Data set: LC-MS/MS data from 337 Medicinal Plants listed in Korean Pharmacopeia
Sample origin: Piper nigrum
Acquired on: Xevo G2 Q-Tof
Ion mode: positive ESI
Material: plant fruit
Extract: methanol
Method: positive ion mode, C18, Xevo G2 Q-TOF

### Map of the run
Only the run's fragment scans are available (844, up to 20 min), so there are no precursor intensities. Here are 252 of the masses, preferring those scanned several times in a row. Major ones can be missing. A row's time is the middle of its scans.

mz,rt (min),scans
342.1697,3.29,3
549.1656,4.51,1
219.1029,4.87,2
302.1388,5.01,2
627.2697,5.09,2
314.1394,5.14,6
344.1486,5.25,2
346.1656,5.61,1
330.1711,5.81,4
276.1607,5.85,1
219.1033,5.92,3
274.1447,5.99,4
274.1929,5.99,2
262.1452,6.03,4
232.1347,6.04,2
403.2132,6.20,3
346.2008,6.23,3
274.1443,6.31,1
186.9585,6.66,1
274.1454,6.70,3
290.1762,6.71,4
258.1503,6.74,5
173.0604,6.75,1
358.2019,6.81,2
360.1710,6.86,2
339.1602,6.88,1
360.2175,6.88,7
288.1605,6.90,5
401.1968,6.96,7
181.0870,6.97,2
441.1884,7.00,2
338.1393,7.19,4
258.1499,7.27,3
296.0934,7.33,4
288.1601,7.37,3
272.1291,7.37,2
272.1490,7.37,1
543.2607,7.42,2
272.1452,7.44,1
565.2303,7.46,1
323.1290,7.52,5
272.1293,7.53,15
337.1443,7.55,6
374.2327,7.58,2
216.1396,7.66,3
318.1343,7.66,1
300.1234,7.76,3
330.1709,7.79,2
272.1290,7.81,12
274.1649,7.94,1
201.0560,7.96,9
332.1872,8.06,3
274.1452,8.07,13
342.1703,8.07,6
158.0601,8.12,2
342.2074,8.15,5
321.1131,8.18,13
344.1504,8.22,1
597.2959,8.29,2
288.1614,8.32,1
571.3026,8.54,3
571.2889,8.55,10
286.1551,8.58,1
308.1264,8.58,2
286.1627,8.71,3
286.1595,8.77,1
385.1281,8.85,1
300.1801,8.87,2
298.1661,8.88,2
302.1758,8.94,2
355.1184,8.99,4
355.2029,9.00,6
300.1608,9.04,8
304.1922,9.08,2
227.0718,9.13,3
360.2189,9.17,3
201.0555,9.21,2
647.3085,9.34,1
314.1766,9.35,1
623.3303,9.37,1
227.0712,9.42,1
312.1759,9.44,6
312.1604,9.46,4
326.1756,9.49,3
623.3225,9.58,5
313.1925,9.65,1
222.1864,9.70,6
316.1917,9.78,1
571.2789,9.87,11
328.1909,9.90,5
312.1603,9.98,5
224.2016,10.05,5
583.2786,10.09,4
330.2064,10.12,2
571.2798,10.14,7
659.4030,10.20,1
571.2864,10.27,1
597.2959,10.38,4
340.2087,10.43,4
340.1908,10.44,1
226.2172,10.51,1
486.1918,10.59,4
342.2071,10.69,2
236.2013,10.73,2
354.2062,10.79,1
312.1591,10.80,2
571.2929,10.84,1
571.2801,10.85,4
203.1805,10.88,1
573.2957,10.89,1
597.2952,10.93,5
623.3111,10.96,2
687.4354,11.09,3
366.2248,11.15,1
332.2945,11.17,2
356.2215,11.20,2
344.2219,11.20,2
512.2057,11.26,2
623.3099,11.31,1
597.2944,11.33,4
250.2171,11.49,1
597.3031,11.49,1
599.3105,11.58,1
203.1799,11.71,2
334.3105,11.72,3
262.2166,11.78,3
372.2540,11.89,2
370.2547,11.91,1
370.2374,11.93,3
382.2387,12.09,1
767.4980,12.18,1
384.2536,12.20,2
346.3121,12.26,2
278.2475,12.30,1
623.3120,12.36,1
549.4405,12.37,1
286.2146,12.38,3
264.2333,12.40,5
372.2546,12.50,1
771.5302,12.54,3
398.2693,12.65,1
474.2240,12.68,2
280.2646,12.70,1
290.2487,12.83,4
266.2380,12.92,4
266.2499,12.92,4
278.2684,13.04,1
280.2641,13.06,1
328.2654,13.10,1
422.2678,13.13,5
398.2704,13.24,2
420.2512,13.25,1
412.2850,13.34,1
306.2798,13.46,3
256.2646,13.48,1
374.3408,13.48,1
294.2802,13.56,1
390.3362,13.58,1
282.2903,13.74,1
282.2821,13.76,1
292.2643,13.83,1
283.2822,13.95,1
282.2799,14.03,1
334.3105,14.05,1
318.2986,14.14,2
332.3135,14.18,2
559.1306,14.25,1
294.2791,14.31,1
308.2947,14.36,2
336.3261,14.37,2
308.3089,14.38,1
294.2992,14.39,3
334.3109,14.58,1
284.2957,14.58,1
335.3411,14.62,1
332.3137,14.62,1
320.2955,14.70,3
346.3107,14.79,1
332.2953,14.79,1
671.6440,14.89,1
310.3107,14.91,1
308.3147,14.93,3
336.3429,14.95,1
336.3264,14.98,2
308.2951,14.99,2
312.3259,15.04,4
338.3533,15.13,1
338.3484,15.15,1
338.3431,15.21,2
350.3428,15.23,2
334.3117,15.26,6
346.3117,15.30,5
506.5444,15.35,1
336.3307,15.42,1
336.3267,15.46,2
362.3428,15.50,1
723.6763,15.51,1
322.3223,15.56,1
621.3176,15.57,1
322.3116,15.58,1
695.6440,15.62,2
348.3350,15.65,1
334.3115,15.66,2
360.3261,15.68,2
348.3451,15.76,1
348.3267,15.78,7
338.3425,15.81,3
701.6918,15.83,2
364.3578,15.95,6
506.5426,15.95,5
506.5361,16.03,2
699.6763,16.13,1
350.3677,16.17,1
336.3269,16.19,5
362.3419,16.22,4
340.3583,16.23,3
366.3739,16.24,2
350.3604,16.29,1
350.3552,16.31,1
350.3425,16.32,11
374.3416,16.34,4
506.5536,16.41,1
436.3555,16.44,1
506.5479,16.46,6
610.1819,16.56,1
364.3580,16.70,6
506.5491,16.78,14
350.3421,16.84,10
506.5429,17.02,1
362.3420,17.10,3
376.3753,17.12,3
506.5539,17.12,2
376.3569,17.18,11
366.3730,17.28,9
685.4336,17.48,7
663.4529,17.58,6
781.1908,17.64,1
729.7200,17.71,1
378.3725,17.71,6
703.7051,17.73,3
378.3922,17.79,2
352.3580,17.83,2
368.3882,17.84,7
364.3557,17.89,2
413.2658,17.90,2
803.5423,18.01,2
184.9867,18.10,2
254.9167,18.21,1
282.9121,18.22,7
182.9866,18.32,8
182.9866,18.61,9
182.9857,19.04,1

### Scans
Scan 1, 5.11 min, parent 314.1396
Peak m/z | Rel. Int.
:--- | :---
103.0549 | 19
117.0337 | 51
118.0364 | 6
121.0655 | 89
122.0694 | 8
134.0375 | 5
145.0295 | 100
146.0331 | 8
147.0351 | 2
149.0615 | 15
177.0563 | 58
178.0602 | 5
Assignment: [M+H]+, C18H19NO4, COc1cc(C=CC(=O)NCCc2ccc(O)cc2)ccc1O, feruloyltyramine [level 2]. Belongs to Phenols.
Peaks:
- 103.0549 C8H7+
- 117.0337 C8H5O+
- 121.0655 C8H9O+ (*CCc1ccc(O)cc1)
- 145.0295 C9H5O2+
- 149.0615 C9H9O2+ (*C=Cc1ccc(O)c(OC)c1)
- 177.0563 C10H9O3+ feruloyl acylium

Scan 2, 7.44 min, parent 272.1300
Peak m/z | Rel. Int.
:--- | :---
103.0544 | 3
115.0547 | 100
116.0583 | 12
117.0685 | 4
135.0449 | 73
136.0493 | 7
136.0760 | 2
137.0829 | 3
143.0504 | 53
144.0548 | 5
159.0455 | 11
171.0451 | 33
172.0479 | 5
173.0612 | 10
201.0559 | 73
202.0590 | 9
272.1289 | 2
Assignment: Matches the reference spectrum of Piperyline. Formula C16H17NO3, ion [M+H]+, structure O=C(C=CC=Cc1ccc2c(c1)OCO2)N1CCCC1. Class: Organoheterocyclic compounds / Benzodioxoles.
Peaks:
- 103.0544 C8H7+
- 115.0547 C9H7+
- 135.0449 C8H7O2+
- 136.0760 C8H10NO+
- 143.0504 C10H7O+
- 159.0455 C10H7O2+
- 171.0451 C11H7O2+
- 173.0612 C11H9O2+ (*C=CC=Cc1ccc2c(c1)OCO2)
- 201.0559 C12H9O3+ (*C(=O)C=CC=Cc1ccc2c(c1)OCO2)
- 272.1289 precursor

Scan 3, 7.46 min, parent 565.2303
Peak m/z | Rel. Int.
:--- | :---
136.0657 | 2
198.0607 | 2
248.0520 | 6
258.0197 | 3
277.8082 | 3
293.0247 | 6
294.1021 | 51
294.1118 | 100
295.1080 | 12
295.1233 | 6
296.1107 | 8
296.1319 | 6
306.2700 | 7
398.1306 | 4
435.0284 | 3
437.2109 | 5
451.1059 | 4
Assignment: Comes out with scan 2, and the two masses fit one molecule, C16H17NO3, as [M+H]+ there and [2M+Na]+ here. [2M+Na]+ of C16H17NO3, probably Piperyline, O=C(C=CC=Cc1ccc2c(c1)OCO2)N1CCCC1. (p = 0.84). Likely class: Benzodioxoles. This ion alone may not settle the call.
Peaks:
- 296.1319 C18H18NO3+

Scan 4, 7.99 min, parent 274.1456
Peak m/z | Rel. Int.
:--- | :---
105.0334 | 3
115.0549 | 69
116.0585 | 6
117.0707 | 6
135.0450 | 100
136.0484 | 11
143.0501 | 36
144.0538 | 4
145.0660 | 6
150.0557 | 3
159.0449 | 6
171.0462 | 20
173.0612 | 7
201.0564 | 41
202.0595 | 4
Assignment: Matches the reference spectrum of Piperlonguminine. Formula C16H19NO3, ion [M+H]+, structure CC(C)CNC(=O)C=CC=Cc1ccc2c(c1)OCO2. (Benzodioxoles).
Peaks:
- 105.0334 C7H5O+
- 115.0549 C9H7+
- 117.0707 C9H9+
- 135.0450 C8H7O2+
- 143.0501 C10H7O+
- 145.0660 C10H9O+
- 150.0557 C8H8NO2+
- 159.0449 C10H7O2+
- 171.0462 C11H7O2+
- 173.0612 C11H9O2+ (*C=CC=Cc1ccc2c(c1)OCO2)
- 201.0564 C12H9O3+ (*C(=O)C=CC=Cc1ccc2c(c1)OCO2)

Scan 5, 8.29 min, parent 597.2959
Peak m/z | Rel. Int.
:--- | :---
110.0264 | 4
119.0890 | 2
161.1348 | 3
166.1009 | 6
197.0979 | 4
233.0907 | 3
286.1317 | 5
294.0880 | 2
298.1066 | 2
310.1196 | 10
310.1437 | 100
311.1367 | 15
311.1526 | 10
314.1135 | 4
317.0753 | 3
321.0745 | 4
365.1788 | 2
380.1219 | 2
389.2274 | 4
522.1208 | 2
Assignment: [2M+Na]+ of C17H21NO3, probably Piperanine, O=C(C=CCCc1ccc2c(c1)OCO2)N1CCCCC1. (p = 0.79). Likely class: Benzodioxoles. This ion alone may not settle the call.
Peaks:
- 286.1317 C13H20NO6+
- 311.1367 C16H20N2NaO3+

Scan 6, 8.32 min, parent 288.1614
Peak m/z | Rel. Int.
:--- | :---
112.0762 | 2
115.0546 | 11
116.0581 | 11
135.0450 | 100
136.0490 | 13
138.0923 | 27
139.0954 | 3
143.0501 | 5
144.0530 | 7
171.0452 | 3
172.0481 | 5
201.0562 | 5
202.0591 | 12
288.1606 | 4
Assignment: Appears at about the same time as scan 5, and the two masses fit one molecule, C17H21NO3, as [2M+Na]+ there and [M+H]+ here. C17H21NO3, [M+H]+: Piperanine or an isomer (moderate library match). O=C(C=CCCc1ccc2c(c1)OCO2)N1CCCCC1. Belongs to Organoheterocyclic compounds > Benzodioxoles.
Peaks:
- 135.0450 C8H7O2+
- 138.0923 C8H12NO+
- 288.1606 precursor

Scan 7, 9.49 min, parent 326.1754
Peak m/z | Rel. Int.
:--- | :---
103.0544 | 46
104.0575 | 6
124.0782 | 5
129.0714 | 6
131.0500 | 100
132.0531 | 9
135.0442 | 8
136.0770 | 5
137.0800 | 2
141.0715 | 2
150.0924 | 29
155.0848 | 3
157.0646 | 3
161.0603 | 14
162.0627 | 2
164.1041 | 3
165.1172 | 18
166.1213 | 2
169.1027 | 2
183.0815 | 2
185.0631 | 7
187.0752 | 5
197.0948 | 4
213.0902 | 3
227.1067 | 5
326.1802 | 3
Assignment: Tentatively O=C(C=CC=CCCC=Cc1ccc2c(c1)OCO2)N1CCCC1 (C20H23NO3, [M+H]+). (p = 0.60). Likely class: Benzodioxoles.
Peaks:
- 103.0544 C8H7+
- 129.0714 C10H9+
- 131.0500 C9H7O+
- 135.0442 C8H7O2+
- 136.0770 C8H10NO+
- 150.0924 C9H12NO+
- 161.0603 C10H9O2+
- 187.0752 C12H11O2+
- 227.1067 C15H15O2+
- 326.1802 precursor
Ranked candidates for C20H23NO3 [M+H]+:
- O=C(C=CC=CCCC=Cc1ccc2c(c1)OCO2)N1CCCC1, p=60%
- something else, p=40%

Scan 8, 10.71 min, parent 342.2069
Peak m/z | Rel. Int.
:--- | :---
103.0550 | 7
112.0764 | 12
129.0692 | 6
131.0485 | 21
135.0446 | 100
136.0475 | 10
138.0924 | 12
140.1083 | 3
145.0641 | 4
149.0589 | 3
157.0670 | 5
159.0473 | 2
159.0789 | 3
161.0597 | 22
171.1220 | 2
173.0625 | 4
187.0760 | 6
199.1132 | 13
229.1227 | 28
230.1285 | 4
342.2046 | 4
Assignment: Level 2: Pipernonaline | C21H27NO3 | [M+H]+ | O=C(C=CCCCCC=Cc1ccc2c(c1)OCO2)N1CCCCC1. Compound class: Benzodioxoles.
Peaks:
- 103.0550 C8H7+
- 112.0764 C6H10NO+ (*C(=O)N1CCCCC1)
- 135.0446 C8H7O2+
- 138.0924 C8H12NO+ (*C=CC(=O)N1CCCCC1)
- 140.1083 C8H14NO+ (*C=CC(=O)N1CCCCC1)
- 157.0670 C11H9O+
- 161.0597 C10H9O2+ (*CC=Cc1ccc2c(c1)OCO2)
- 187.0760 C12H11O2+
- 199.1132 C14H15O+
- 229.1227 C15H17O2+ (*C=CCCCCC=Cc1ccc2c(c1)OCO2)
- 342.2046 precursor

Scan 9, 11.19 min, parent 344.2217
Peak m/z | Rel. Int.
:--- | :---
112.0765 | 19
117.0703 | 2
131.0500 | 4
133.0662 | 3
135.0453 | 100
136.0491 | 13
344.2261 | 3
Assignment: C21H29NO3, seen as [M+H]+. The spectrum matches Piperolein B, O=C(CCCCCCC=Cc1ccc2c(c1)OCO2)N1CCCCC1 (MSI level 2). Class: Organoheterocyclic compounds > Benzodioxoles.
Peaks:
- 112.0765 C6H10NO+ (*C(=O)N1CCCCC1)
- 117.0703 C9H9+
- 131.0500 C9H7O+
- 133.0662 C9H9O+
- 135.0453 C8H7O2+
- 344.2261 precursor

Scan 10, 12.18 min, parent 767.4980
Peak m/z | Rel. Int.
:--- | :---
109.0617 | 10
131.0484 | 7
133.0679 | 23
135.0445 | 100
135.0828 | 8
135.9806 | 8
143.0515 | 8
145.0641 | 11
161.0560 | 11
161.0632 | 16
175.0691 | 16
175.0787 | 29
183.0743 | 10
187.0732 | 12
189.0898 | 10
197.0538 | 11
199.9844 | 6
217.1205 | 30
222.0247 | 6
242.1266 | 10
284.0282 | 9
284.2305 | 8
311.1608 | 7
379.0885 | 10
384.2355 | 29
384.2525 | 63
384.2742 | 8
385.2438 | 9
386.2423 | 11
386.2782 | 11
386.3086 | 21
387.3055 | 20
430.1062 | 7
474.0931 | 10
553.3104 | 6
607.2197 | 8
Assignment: [2M+H]+ of C24H33NO3; a weak lead is guineensine, CC(C)CNC(=O)C=CC=CCCCCCCC=Cc1ccc2c(c1)OCO2 or something close to it. This ion alone may not settle the call. (p = 0.58).
Peaks:
- 109.0617 C2H9N2O3+
- 135.0445 C8H7O2+
- 135.0828 C9H11O+
- 143.0515 C10H7O+
- 161.0560 C5H9N2O4+
- 187.0732 C7H11N2O4+
- 189.0898 C7H13N2O4+
- 217.1205 C9H17N2O4+
- 311.1608 C15H23N2O5+
- 384.2355 C27H30NO+
- 386.3086 C25H40NO2+
- 553.3104 C35H41N2O4+

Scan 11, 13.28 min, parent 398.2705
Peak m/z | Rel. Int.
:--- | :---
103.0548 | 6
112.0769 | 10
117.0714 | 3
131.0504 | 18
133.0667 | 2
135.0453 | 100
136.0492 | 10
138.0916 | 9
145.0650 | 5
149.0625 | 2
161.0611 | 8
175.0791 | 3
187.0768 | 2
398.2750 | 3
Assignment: [M+H]+ of C25H35NO3; a weak lead is O=C(C=CCCCCCCCCC=Cc1ccc2c(c1)OCO2)N1CCCCC1 or something close to it. (p = 0.52). Likely class: Benzodioxoles.
Peaks:
- 103.0548 C8H7+
- 112.0769 C6H10NO+
- 131.0504 C9H7O+
- 135.0453 C8H7O2+
- 138.0916 C8H12NO+
- 145.0650 C10H9O+
- 161.0611 C10H9O2+
- 398.2750 precursor
Ranked candidates for C25H35NO3 [M+H]+:
- O=C(C=CCCCCCCCCC=Cc1ccc2c(c1)OCO2)N1CCCCC1, p=36%
- CC(C)CCNC(=O)C=CC=CCCCCCCC=Cc1ccc2c(c1)OCO2, p=4%
- something else, p=60%

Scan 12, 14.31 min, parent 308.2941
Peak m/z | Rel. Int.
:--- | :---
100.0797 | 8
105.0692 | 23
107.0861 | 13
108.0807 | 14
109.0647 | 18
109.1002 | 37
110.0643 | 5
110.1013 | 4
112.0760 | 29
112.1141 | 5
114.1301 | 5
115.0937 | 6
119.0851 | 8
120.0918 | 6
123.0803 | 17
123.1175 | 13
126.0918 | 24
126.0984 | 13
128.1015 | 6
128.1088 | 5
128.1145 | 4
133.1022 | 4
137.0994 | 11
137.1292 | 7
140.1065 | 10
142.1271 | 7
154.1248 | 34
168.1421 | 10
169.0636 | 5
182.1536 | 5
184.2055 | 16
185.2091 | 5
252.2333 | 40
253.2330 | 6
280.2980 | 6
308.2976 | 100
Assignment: Probably FA 16:2 amide of isobutylamine, C20H37NO, as [M+H]+. (p = 0.79).
Peaks:
- 105.0692 C8H9+
- 107.0861 C8H11+
- 108.0807 C7H10N+
- 109.0647 C7H9O+
- 112.0760 C6H10NO+
- 112.1141 C7H14N+
- 119.0851 C9H11+
- 123.0803 C8H11O+
- 123.1175 C9H15+
- 126.0918 C7H12NO+
- 128.1088 C7H14NO+
- 133.1022 C10H13+
- 140.1065 C8H14NO+
- 154.1248 C9H16NO+
- 182.1536 C11H20NO+
- 184.2055 C12H26N+
- 252.2333 C16H30NO+
- 308.2976 precursor

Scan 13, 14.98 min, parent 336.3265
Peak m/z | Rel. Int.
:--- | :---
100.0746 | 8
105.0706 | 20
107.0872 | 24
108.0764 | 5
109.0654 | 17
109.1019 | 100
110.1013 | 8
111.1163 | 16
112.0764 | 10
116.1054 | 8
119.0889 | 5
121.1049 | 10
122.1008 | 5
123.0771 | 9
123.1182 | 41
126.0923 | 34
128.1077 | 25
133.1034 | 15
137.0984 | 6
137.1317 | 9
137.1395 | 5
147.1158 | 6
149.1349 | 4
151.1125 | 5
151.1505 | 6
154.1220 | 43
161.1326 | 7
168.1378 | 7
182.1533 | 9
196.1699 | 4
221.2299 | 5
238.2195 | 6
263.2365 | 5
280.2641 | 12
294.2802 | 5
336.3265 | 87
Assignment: Probably FA 18:2 amide of isobutylamine, C22H41NO, as [M+H]+. (p = 0.75).
Peaks:
- 105.0706 C8H9+
- 107.0872 C8H11+
- 109.0654 C7H9O+
- 109.1019 C8H13+
- 111.1163 C8H15+
- 112.0764 C6H10NO+
- 123.1182 C9H15+
- 126.0923 C7H12NO+
- 128.1077 C7H14NO+
- 133.1034 C10H13+
- 137.0984 C9H13O+
- 149.1349 C11H17+
- 151.1125 C10H15O+
- 151.1505 C11H19+
- 161.1326 C12H17+
- 196.1699 C12H22NO+
- 221.2299 C16H29+
- 238.2195 C15H28NO+
- 263.2365 C18H31O+
- 280.2641 C18H34NO+
- 294.2802 C19H36NO+
- 336.3265 precursor

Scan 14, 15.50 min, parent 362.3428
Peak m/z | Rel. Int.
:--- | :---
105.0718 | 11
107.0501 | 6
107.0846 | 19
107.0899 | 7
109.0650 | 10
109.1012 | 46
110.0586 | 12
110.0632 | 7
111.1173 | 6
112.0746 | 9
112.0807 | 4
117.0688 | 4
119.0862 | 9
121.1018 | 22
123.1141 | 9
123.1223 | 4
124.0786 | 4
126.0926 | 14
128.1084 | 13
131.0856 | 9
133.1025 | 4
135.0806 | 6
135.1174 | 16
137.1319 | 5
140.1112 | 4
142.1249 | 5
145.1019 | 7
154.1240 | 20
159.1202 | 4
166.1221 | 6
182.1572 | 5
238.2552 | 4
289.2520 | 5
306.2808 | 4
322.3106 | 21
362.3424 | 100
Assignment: A weak lead: FA 20:3 amide of isobutylamine, C24H43NO, [M+H]+. (p = 0.70).
Peaks:
- 105.0718 C8H9+
- 107.0501 C7H7O+
- 109.0650 C7H9O+
- 109.1012 C8H13+
- 111.1173 C8H15+
- 119.0862 C9H11+
- 121.1018 C9H13+
- 126.0926 C7H12NO+
- 128.1084 C7H14NO+
- 131.0856 C10H11+
- 133.1025 C10H13+
- 135.0806 C9H11O+
- 135.1174 C10H15+
- 142.1249 C8H16NO+
- 145.1019 C11H13+
- 154.1240 C9H16NO+
- 238.2552 C16H32N+
- 289.2520 C20H33O+
- 306.2808 C20H36NO+
- 322.3106 C21H40NO+
- 362.3424 precursor

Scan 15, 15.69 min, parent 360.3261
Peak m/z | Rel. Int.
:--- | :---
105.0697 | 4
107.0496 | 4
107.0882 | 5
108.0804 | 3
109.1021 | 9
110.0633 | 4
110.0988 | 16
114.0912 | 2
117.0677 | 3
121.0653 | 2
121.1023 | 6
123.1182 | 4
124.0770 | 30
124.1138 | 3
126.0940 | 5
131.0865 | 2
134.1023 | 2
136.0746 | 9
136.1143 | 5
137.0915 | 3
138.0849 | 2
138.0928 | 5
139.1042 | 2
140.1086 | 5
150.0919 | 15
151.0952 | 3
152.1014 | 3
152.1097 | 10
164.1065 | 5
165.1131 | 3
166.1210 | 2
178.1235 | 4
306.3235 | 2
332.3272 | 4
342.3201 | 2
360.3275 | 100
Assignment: Probably FA 20:3 amide of pyrrolidine, C24H41NO, as [M+H]+. (p = 0.74).
Peaks:
- 105.0697 C8H9+
- 107.0496 C7H7O+
- 108.0804 C7H10N+
- 109.1021 C8H13+
- 114.0912 C6H12NO+
- 121.0653 C8H9O+
- 121.1023 C9H13+
- 123.1182 C9H15+
- 124.0770 C7H10NO+
- 124.1138 C8H14N+
- 131.0865 C10H11+
- 136.1143 C9H14N+
- 138.0928 C8H12NO+
- 140.1086 C8H14NO+
- 150.0919 C9H12NO+
- 178.1235 C11H16NO+
- 342.3201 C24H40N+
- 360.3275 precursor

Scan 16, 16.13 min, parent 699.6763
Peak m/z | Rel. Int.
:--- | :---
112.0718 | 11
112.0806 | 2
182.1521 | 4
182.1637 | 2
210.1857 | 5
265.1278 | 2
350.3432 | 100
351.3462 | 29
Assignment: Probably FA 18:1 amide of piperidine, C23H43NO, as [2M+H]+. This ion alone may not settle the call. (p = 0.73).
Peaks:
- 210.1857 C13H24NO+
- 350.3432 C23H44NO+

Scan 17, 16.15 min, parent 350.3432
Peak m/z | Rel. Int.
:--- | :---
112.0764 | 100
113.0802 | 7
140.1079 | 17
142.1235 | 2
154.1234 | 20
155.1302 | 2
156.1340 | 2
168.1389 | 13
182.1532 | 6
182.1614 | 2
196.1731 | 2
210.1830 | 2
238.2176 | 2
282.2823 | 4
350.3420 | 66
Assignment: Probably FA 18:1 amide of piperidine, C23H43NO, as [M+H]+. (p = 0.85).
Peaks:
- 112.0764 C6H10NO+
- 140.1079 C8H14NO+
- 154.1234 C9H16NO+
- 168.1389 C10H18NO+
- 350.3420 precursor

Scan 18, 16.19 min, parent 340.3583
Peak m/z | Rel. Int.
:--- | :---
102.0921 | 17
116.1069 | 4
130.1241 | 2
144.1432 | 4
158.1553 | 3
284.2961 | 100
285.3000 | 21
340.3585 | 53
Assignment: [M+H]+ of C22H45NO; a weak lead is N-butyloctadecanamide, CCCCCCCCCCCCCCCCCC(=O)NCCCC or something close to it. (p = 0.51).
Peaks:
- 102.0921 C5H12NO+
- 116.1069 C6H14NO+
- 284.2961 C18H38NO+
- 340.3585 precursor
Ranked candidates for C22H45NO [M+H]+:
- N-butyloctadecanamide, CCCCCCCCCCCCCCCCCC(=O)NCCCC, p=12%
- something else, p=88%

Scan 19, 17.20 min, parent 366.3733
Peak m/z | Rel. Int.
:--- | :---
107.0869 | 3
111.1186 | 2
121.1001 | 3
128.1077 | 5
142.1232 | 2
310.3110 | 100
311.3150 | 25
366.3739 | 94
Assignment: A weak lead: FA 22:1 amide of ethylamine, C24H47NO, [M+H]+. (p = 0.60).
Peaks:
- 128.1077 C7H14NO+
- 310.3110 C20H40NO+
- 366.3739 precursor

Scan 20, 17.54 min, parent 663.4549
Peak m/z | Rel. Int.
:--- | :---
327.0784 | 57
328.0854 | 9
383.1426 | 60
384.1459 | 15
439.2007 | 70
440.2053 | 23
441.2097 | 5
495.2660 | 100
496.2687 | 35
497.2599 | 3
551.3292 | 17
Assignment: [M+H]+ of C42H63O4P, probably Tris(2,4-di-tert-butylphenyl)phosphate, CC(C)(C)c1ccc(OP(=O)(Oc2ccc(C(C)(C)C)cc2C(C)(C)C)Oc2ccc(C(C)(C)C)cc2C(C)(C)C)c(C(C)(C)C)c1. (p = 0.82). Likely class: Organic phosphoric acids and derivatives.
Peaks:
- 327.0784 C18H16O4P+
- 383.1426 C22H24O4P+
- 495.2660 C30H40O4P+
- 551.3292 C34H48O4P+
Ranked candidates for C42H63O4P [M+H]+:
- Tris(2,4-di-tert-butylphenyl)phosphate, CC(C)(C)c1ccc(OP(=O)(Oc2ccc(C(C)(C)C)cc2C(C)(C)C)Oc2ccc(C(C)(C)C)cc2C(C)(C)C)c(C(C)(C)C)c1, p=82%
- something else, p=18%

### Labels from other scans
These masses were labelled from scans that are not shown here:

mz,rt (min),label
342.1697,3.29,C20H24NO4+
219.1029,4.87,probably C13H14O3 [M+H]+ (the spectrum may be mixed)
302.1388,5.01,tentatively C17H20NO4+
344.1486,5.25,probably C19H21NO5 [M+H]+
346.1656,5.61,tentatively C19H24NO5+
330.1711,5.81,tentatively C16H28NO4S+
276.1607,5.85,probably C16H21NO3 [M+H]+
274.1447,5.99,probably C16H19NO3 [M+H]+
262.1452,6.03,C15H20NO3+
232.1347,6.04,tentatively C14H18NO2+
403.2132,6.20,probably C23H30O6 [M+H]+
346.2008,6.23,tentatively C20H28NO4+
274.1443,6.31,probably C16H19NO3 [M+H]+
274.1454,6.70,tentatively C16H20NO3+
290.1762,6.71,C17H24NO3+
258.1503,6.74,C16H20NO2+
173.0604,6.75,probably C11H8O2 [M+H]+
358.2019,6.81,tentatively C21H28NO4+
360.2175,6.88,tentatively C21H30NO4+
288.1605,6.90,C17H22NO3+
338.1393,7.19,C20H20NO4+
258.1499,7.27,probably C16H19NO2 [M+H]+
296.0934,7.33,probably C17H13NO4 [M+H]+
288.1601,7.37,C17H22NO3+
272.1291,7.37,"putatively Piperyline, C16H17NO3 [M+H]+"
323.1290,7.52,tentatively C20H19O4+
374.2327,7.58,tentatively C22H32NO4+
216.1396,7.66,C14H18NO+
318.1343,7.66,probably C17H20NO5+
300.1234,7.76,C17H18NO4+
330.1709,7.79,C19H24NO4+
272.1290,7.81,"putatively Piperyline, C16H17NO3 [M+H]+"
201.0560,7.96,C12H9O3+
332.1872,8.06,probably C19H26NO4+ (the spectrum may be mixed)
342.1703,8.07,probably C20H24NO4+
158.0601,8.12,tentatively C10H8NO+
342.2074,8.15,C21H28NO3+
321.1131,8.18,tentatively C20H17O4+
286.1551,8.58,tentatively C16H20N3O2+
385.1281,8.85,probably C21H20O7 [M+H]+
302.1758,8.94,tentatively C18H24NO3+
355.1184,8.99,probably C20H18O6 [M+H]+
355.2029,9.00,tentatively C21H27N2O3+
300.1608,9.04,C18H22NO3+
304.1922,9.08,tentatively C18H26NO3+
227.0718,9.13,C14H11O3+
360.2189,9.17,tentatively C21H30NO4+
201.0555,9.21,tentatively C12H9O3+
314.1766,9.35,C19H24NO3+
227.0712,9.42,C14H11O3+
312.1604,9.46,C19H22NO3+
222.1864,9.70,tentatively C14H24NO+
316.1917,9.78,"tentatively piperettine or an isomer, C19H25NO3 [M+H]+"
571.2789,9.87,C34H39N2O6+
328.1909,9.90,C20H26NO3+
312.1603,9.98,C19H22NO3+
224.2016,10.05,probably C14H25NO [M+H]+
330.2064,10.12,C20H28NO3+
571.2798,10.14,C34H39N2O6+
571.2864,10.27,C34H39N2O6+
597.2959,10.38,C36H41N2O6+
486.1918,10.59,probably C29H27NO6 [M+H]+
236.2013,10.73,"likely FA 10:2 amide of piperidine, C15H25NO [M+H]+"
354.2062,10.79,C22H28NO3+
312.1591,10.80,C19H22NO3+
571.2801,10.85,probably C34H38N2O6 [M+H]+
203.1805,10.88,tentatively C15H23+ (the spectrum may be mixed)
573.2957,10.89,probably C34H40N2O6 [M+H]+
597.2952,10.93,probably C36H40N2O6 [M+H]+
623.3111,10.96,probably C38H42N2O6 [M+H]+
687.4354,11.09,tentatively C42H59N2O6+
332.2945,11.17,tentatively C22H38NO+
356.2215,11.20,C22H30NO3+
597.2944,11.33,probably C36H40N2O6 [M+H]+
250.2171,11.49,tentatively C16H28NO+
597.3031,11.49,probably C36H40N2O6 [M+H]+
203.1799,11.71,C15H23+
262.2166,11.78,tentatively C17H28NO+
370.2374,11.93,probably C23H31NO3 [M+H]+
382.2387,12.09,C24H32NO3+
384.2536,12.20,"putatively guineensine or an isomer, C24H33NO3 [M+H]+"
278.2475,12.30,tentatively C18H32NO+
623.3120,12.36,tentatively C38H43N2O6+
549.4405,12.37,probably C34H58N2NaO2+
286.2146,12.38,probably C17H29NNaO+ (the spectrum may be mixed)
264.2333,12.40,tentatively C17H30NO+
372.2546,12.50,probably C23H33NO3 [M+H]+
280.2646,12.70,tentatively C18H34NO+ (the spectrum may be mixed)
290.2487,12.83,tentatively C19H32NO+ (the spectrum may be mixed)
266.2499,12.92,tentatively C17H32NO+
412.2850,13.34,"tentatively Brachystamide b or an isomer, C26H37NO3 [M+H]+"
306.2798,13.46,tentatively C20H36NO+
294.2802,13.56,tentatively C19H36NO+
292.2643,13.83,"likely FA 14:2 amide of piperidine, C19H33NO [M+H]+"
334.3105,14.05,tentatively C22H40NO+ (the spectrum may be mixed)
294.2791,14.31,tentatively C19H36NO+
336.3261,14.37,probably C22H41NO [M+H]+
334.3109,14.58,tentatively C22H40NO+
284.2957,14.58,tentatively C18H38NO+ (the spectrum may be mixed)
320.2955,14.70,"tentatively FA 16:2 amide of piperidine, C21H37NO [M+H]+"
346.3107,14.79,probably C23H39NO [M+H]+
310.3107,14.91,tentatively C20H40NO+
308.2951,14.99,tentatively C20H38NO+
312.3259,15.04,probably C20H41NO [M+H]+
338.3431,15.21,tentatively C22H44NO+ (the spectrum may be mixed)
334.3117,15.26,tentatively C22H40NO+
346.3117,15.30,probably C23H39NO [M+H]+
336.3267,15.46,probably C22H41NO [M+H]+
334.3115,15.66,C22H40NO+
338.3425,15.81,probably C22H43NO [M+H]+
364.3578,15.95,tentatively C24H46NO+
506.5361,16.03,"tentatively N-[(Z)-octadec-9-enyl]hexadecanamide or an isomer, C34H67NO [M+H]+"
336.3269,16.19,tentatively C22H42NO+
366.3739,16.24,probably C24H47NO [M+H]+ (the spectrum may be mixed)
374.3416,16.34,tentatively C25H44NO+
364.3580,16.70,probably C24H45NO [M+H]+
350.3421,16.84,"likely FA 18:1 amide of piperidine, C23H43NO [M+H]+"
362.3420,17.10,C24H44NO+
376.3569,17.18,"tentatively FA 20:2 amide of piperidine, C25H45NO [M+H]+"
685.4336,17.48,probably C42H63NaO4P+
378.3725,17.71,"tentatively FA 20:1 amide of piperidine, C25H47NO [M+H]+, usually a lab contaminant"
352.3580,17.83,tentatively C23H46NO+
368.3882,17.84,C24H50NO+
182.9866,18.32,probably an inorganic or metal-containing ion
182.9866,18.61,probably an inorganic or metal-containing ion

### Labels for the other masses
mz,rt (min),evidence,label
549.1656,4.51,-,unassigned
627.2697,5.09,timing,probably [2M+H]+ of the molecule that gives 314.1394 (putatively feruloyltyramine)
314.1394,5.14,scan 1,"putatively feruloyltyramine, C18H19NO4 [M+H]+"
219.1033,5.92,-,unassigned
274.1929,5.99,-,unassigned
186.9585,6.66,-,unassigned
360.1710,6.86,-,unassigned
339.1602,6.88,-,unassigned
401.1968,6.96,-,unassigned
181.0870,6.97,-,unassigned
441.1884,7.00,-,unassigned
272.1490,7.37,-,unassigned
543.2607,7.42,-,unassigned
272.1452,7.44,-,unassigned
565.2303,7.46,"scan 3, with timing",probably [2M+Na]+ of the molecule that gives 272.1293 (putatively Piperyline)
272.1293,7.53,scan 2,"putatively Piperyline, C16H17NO3 [M+H]+"
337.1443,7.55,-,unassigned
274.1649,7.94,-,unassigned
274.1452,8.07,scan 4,"putatively Piperlonguminine, C16H19NO3 [M+H]+"
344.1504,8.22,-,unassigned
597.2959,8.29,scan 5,"likely Piperanine, C17H21NO3 [2M+Na]+"
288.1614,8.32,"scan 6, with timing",probably [M+H]+ of the molecule that gives 597.2959 (likely Piperanine)
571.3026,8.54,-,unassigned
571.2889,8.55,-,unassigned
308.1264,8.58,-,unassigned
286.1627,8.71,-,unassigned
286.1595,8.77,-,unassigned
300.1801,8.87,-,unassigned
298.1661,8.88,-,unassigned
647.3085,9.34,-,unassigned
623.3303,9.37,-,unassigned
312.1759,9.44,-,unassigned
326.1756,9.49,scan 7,"tentatively O=C(C=CC=CCCC=Cc1ccc2c(c1)OCO2)N1CCCC1, C20H23NO3 [M+H]+"
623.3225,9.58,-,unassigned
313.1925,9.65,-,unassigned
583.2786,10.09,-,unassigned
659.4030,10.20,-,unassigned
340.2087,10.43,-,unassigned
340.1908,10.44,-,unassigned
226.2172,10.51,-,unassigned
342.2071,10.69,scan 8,"putatively Pipernonaline, C21H27NO3 [M+H]+"
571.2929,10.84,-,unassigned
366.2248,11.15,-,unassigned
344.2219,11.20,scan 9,"putatively Piperolein B, C21H29NO3 [M+H]+"
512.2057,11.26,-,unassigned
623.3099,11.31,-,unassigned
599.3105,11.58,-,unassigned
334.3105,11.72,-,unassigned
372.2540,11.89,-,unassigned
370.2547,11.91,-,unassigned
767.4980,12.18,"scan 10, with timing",probably [2M+H]+ of the molecule that gives 384.2536 (putatively guineensine or an isomer)
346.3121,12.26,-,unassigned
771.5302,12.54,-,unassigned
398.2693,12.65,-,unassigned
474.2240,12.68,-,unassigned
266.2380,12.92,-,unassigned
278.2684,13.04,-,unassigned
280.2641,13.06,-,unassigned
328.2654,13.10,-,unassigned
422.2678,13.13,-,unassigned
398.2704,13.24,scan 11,"tentatively O=C(C=CCCCCCCCCC=Cc1ccc2c(c1)OCO2)N1CCCCC1 or an isomer, C25H35NO3 [M+H]+"
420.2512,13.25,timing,probably [M+Na]+ of the molecule that gives 398.2704 (tentatively O=C(C=CCCCCCCCCC=Cc1ccc2c(c1)OCO2)N1CCCCC1 or an isomer)
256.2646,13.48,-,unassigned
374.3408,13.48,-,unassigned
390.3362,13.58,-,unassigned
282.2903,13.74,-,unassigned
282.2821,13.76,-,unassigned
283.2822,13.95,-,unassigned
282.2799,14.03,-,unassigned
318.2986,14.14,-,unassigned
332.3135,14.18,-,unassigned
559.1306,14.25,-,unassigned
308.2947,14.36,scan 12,"likely FA 16:2 amide of isobutylamine, C20H37NO [M+H]+"
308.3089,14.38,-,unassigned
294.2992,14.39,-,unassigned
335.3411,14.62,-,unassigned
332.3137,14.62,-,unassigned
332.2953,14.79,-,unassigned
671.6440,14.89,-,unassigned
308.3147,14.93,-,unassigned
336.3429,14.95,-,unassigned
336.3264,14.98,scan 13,"likely FA 18:2 amide of isobutylamine, C22H41NO [M+H]+"
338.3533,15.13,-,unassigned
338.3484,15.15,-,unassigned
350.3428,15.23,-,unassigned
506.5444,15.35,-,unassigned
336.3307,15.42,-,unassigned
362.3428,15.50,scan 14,"tentatively FA 20:3 amide of isobutylamine, C24H43NO [M+H]+"
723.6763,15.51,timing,probably [2M+H]+ of the molecule that gives 362.3428 (tentatively FA 20:3 amide of isobutylamine)
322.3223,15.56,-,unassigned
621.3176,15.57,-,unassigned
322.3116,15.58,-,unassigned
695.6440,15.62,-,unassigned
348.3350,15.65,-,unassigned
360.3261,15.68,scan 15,"likely FA 20:3 amide of pyrrolidine, C24H41NO [M+H]+"
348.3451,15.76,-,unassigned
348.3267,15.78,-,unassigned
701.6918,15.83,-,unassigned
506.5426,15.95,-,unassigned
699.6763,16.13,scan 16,"likely FA 18:1 amide of piperidine, C23H43NO [2M+H]+"
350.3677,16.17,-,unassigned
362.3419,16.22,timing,probably [M+Na]+ of the molecule that gives 340.3583 (tentatively N-butyloctadecanamide or an isomer)
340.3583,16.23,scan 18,"tentatively N-butyloctadecanamide or an isomer, C22H45NO [M+H]+"
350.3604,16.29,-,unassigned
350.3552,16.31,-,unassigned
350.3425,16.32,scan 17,"likely FA 18:1 amide of piperidine, C23H43NO [M+H]+"
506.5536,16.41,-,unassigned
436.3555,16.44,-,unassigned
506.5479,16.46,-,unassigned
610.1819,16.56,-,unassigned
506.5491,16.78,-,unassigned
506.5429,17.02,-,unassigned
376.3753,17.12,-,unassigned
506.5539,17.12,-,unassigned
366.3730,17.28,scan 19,"tentatively FA 22:1 amide of ethylamine, C24H47NO [M+H]+, usually a lab contaminant"
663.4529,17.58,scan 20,"likely Tris(2,4-di-tert-butylphenyl)phosphate, C42H63O4P [M+H]+, usually a lab contaminant"
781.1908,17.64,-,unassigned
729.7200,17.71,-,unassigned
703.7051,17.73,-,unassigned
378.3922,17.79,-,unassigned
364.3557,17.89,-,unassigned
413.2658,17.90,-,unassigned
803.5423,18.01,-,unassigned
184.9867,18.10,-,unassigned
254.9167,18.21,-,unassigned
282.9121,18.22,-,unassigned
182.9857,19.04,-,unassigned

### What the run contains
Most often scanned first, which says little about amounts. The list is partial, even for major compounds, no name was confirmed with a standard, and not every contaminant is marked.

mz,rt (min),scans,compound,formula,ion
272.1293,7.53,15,putatively Piperyline,C16H17NO3,[M+H]+
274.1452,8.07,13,putatively Piperlonguminine,C16H19NO3,[M+H]+
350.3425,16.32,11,likely FA 18:1 amide of piperidine,C23H43NO,[M+H]+
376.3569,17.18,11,tentatively FA 20:2 amide of piperidine,C25H45NO,[M+H]+
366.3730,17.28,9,"tentatively FA 22:1 amide of ethylamine, usually a lab contaminant",C24H47NO,[M+H]+
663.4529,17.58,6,"likely Tris(2,4-di-tert-butylphenyl)phosphate, usually a lab contaminant",C42H63O4P,[M+H]+
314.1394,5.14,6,putatively feruloyltyramine,C18H19NO4,[M+H]+
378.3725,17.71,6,"tentatively FA 20:1 amide of piperidine, usually a lab contaminant",C25H47NO,[M+H]+
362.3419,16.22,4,tentatively N-butyloctadecanamide or an isomer,C22H45NO,probably [M+Na]+
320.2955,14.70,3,tentatively FA 16:2 amide of piperidine,C21H37NO,[M+H]+
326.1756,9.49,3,tentatively O=C(C=CC=CCCC=Cc1ccc2c(c1)OCO2)N1CCCC1,C20H23NO3,[M+H]+
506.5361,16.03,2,tentatively N-[(Z)-octadec-9-enyl]hexadecanamide or an isomer,C34H67NO,[M+H]+
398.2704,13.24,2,tentatively O=C(C=CCCCCCCCCC=Cc1ccc2c(c1)OCO2)N1CCCCC1 or an isomer,C25H35NO3,[M+H]+
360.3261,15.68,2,likely FA 20:3 amide of pyrrolidine,C24H41NO,[M+H]+
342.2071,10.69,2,putatively Pipernonaline,C21H27NO3,[M+H]+
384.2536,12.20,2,putatively guineensine or an isomer,C24H33NO3,[M+H]+
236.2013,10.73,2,likely FA 10:2 amide of piperidine,C15H25NO,[M+H]+
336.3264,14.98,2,likely FA 18:2 amide of isobutylamine,C22H41NO,[M+H]+
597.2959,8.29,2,likely Piperanine,C17H21NO3,[2M+Na]+
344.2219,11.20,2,putatively Piperolein B,C21H29NO3,[M+H]+
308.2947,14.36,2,likely FA 16:2 amide of isobutylamine,C20H37NO,[M+H]+
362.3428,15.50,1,tentatively FA 20:3 amide of isobutylamine,C24H43NO,[M+H]+
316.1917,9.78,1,tentatively piperettine or an isomer,C19H25NO3,[M+H]+
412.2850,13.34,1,tentatively Brachystamide b or an isomer,C26H37NO3,[M+H]+
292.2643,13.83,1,likely FA 14:2 amide of piperidine,C19H33NO,[M+H]+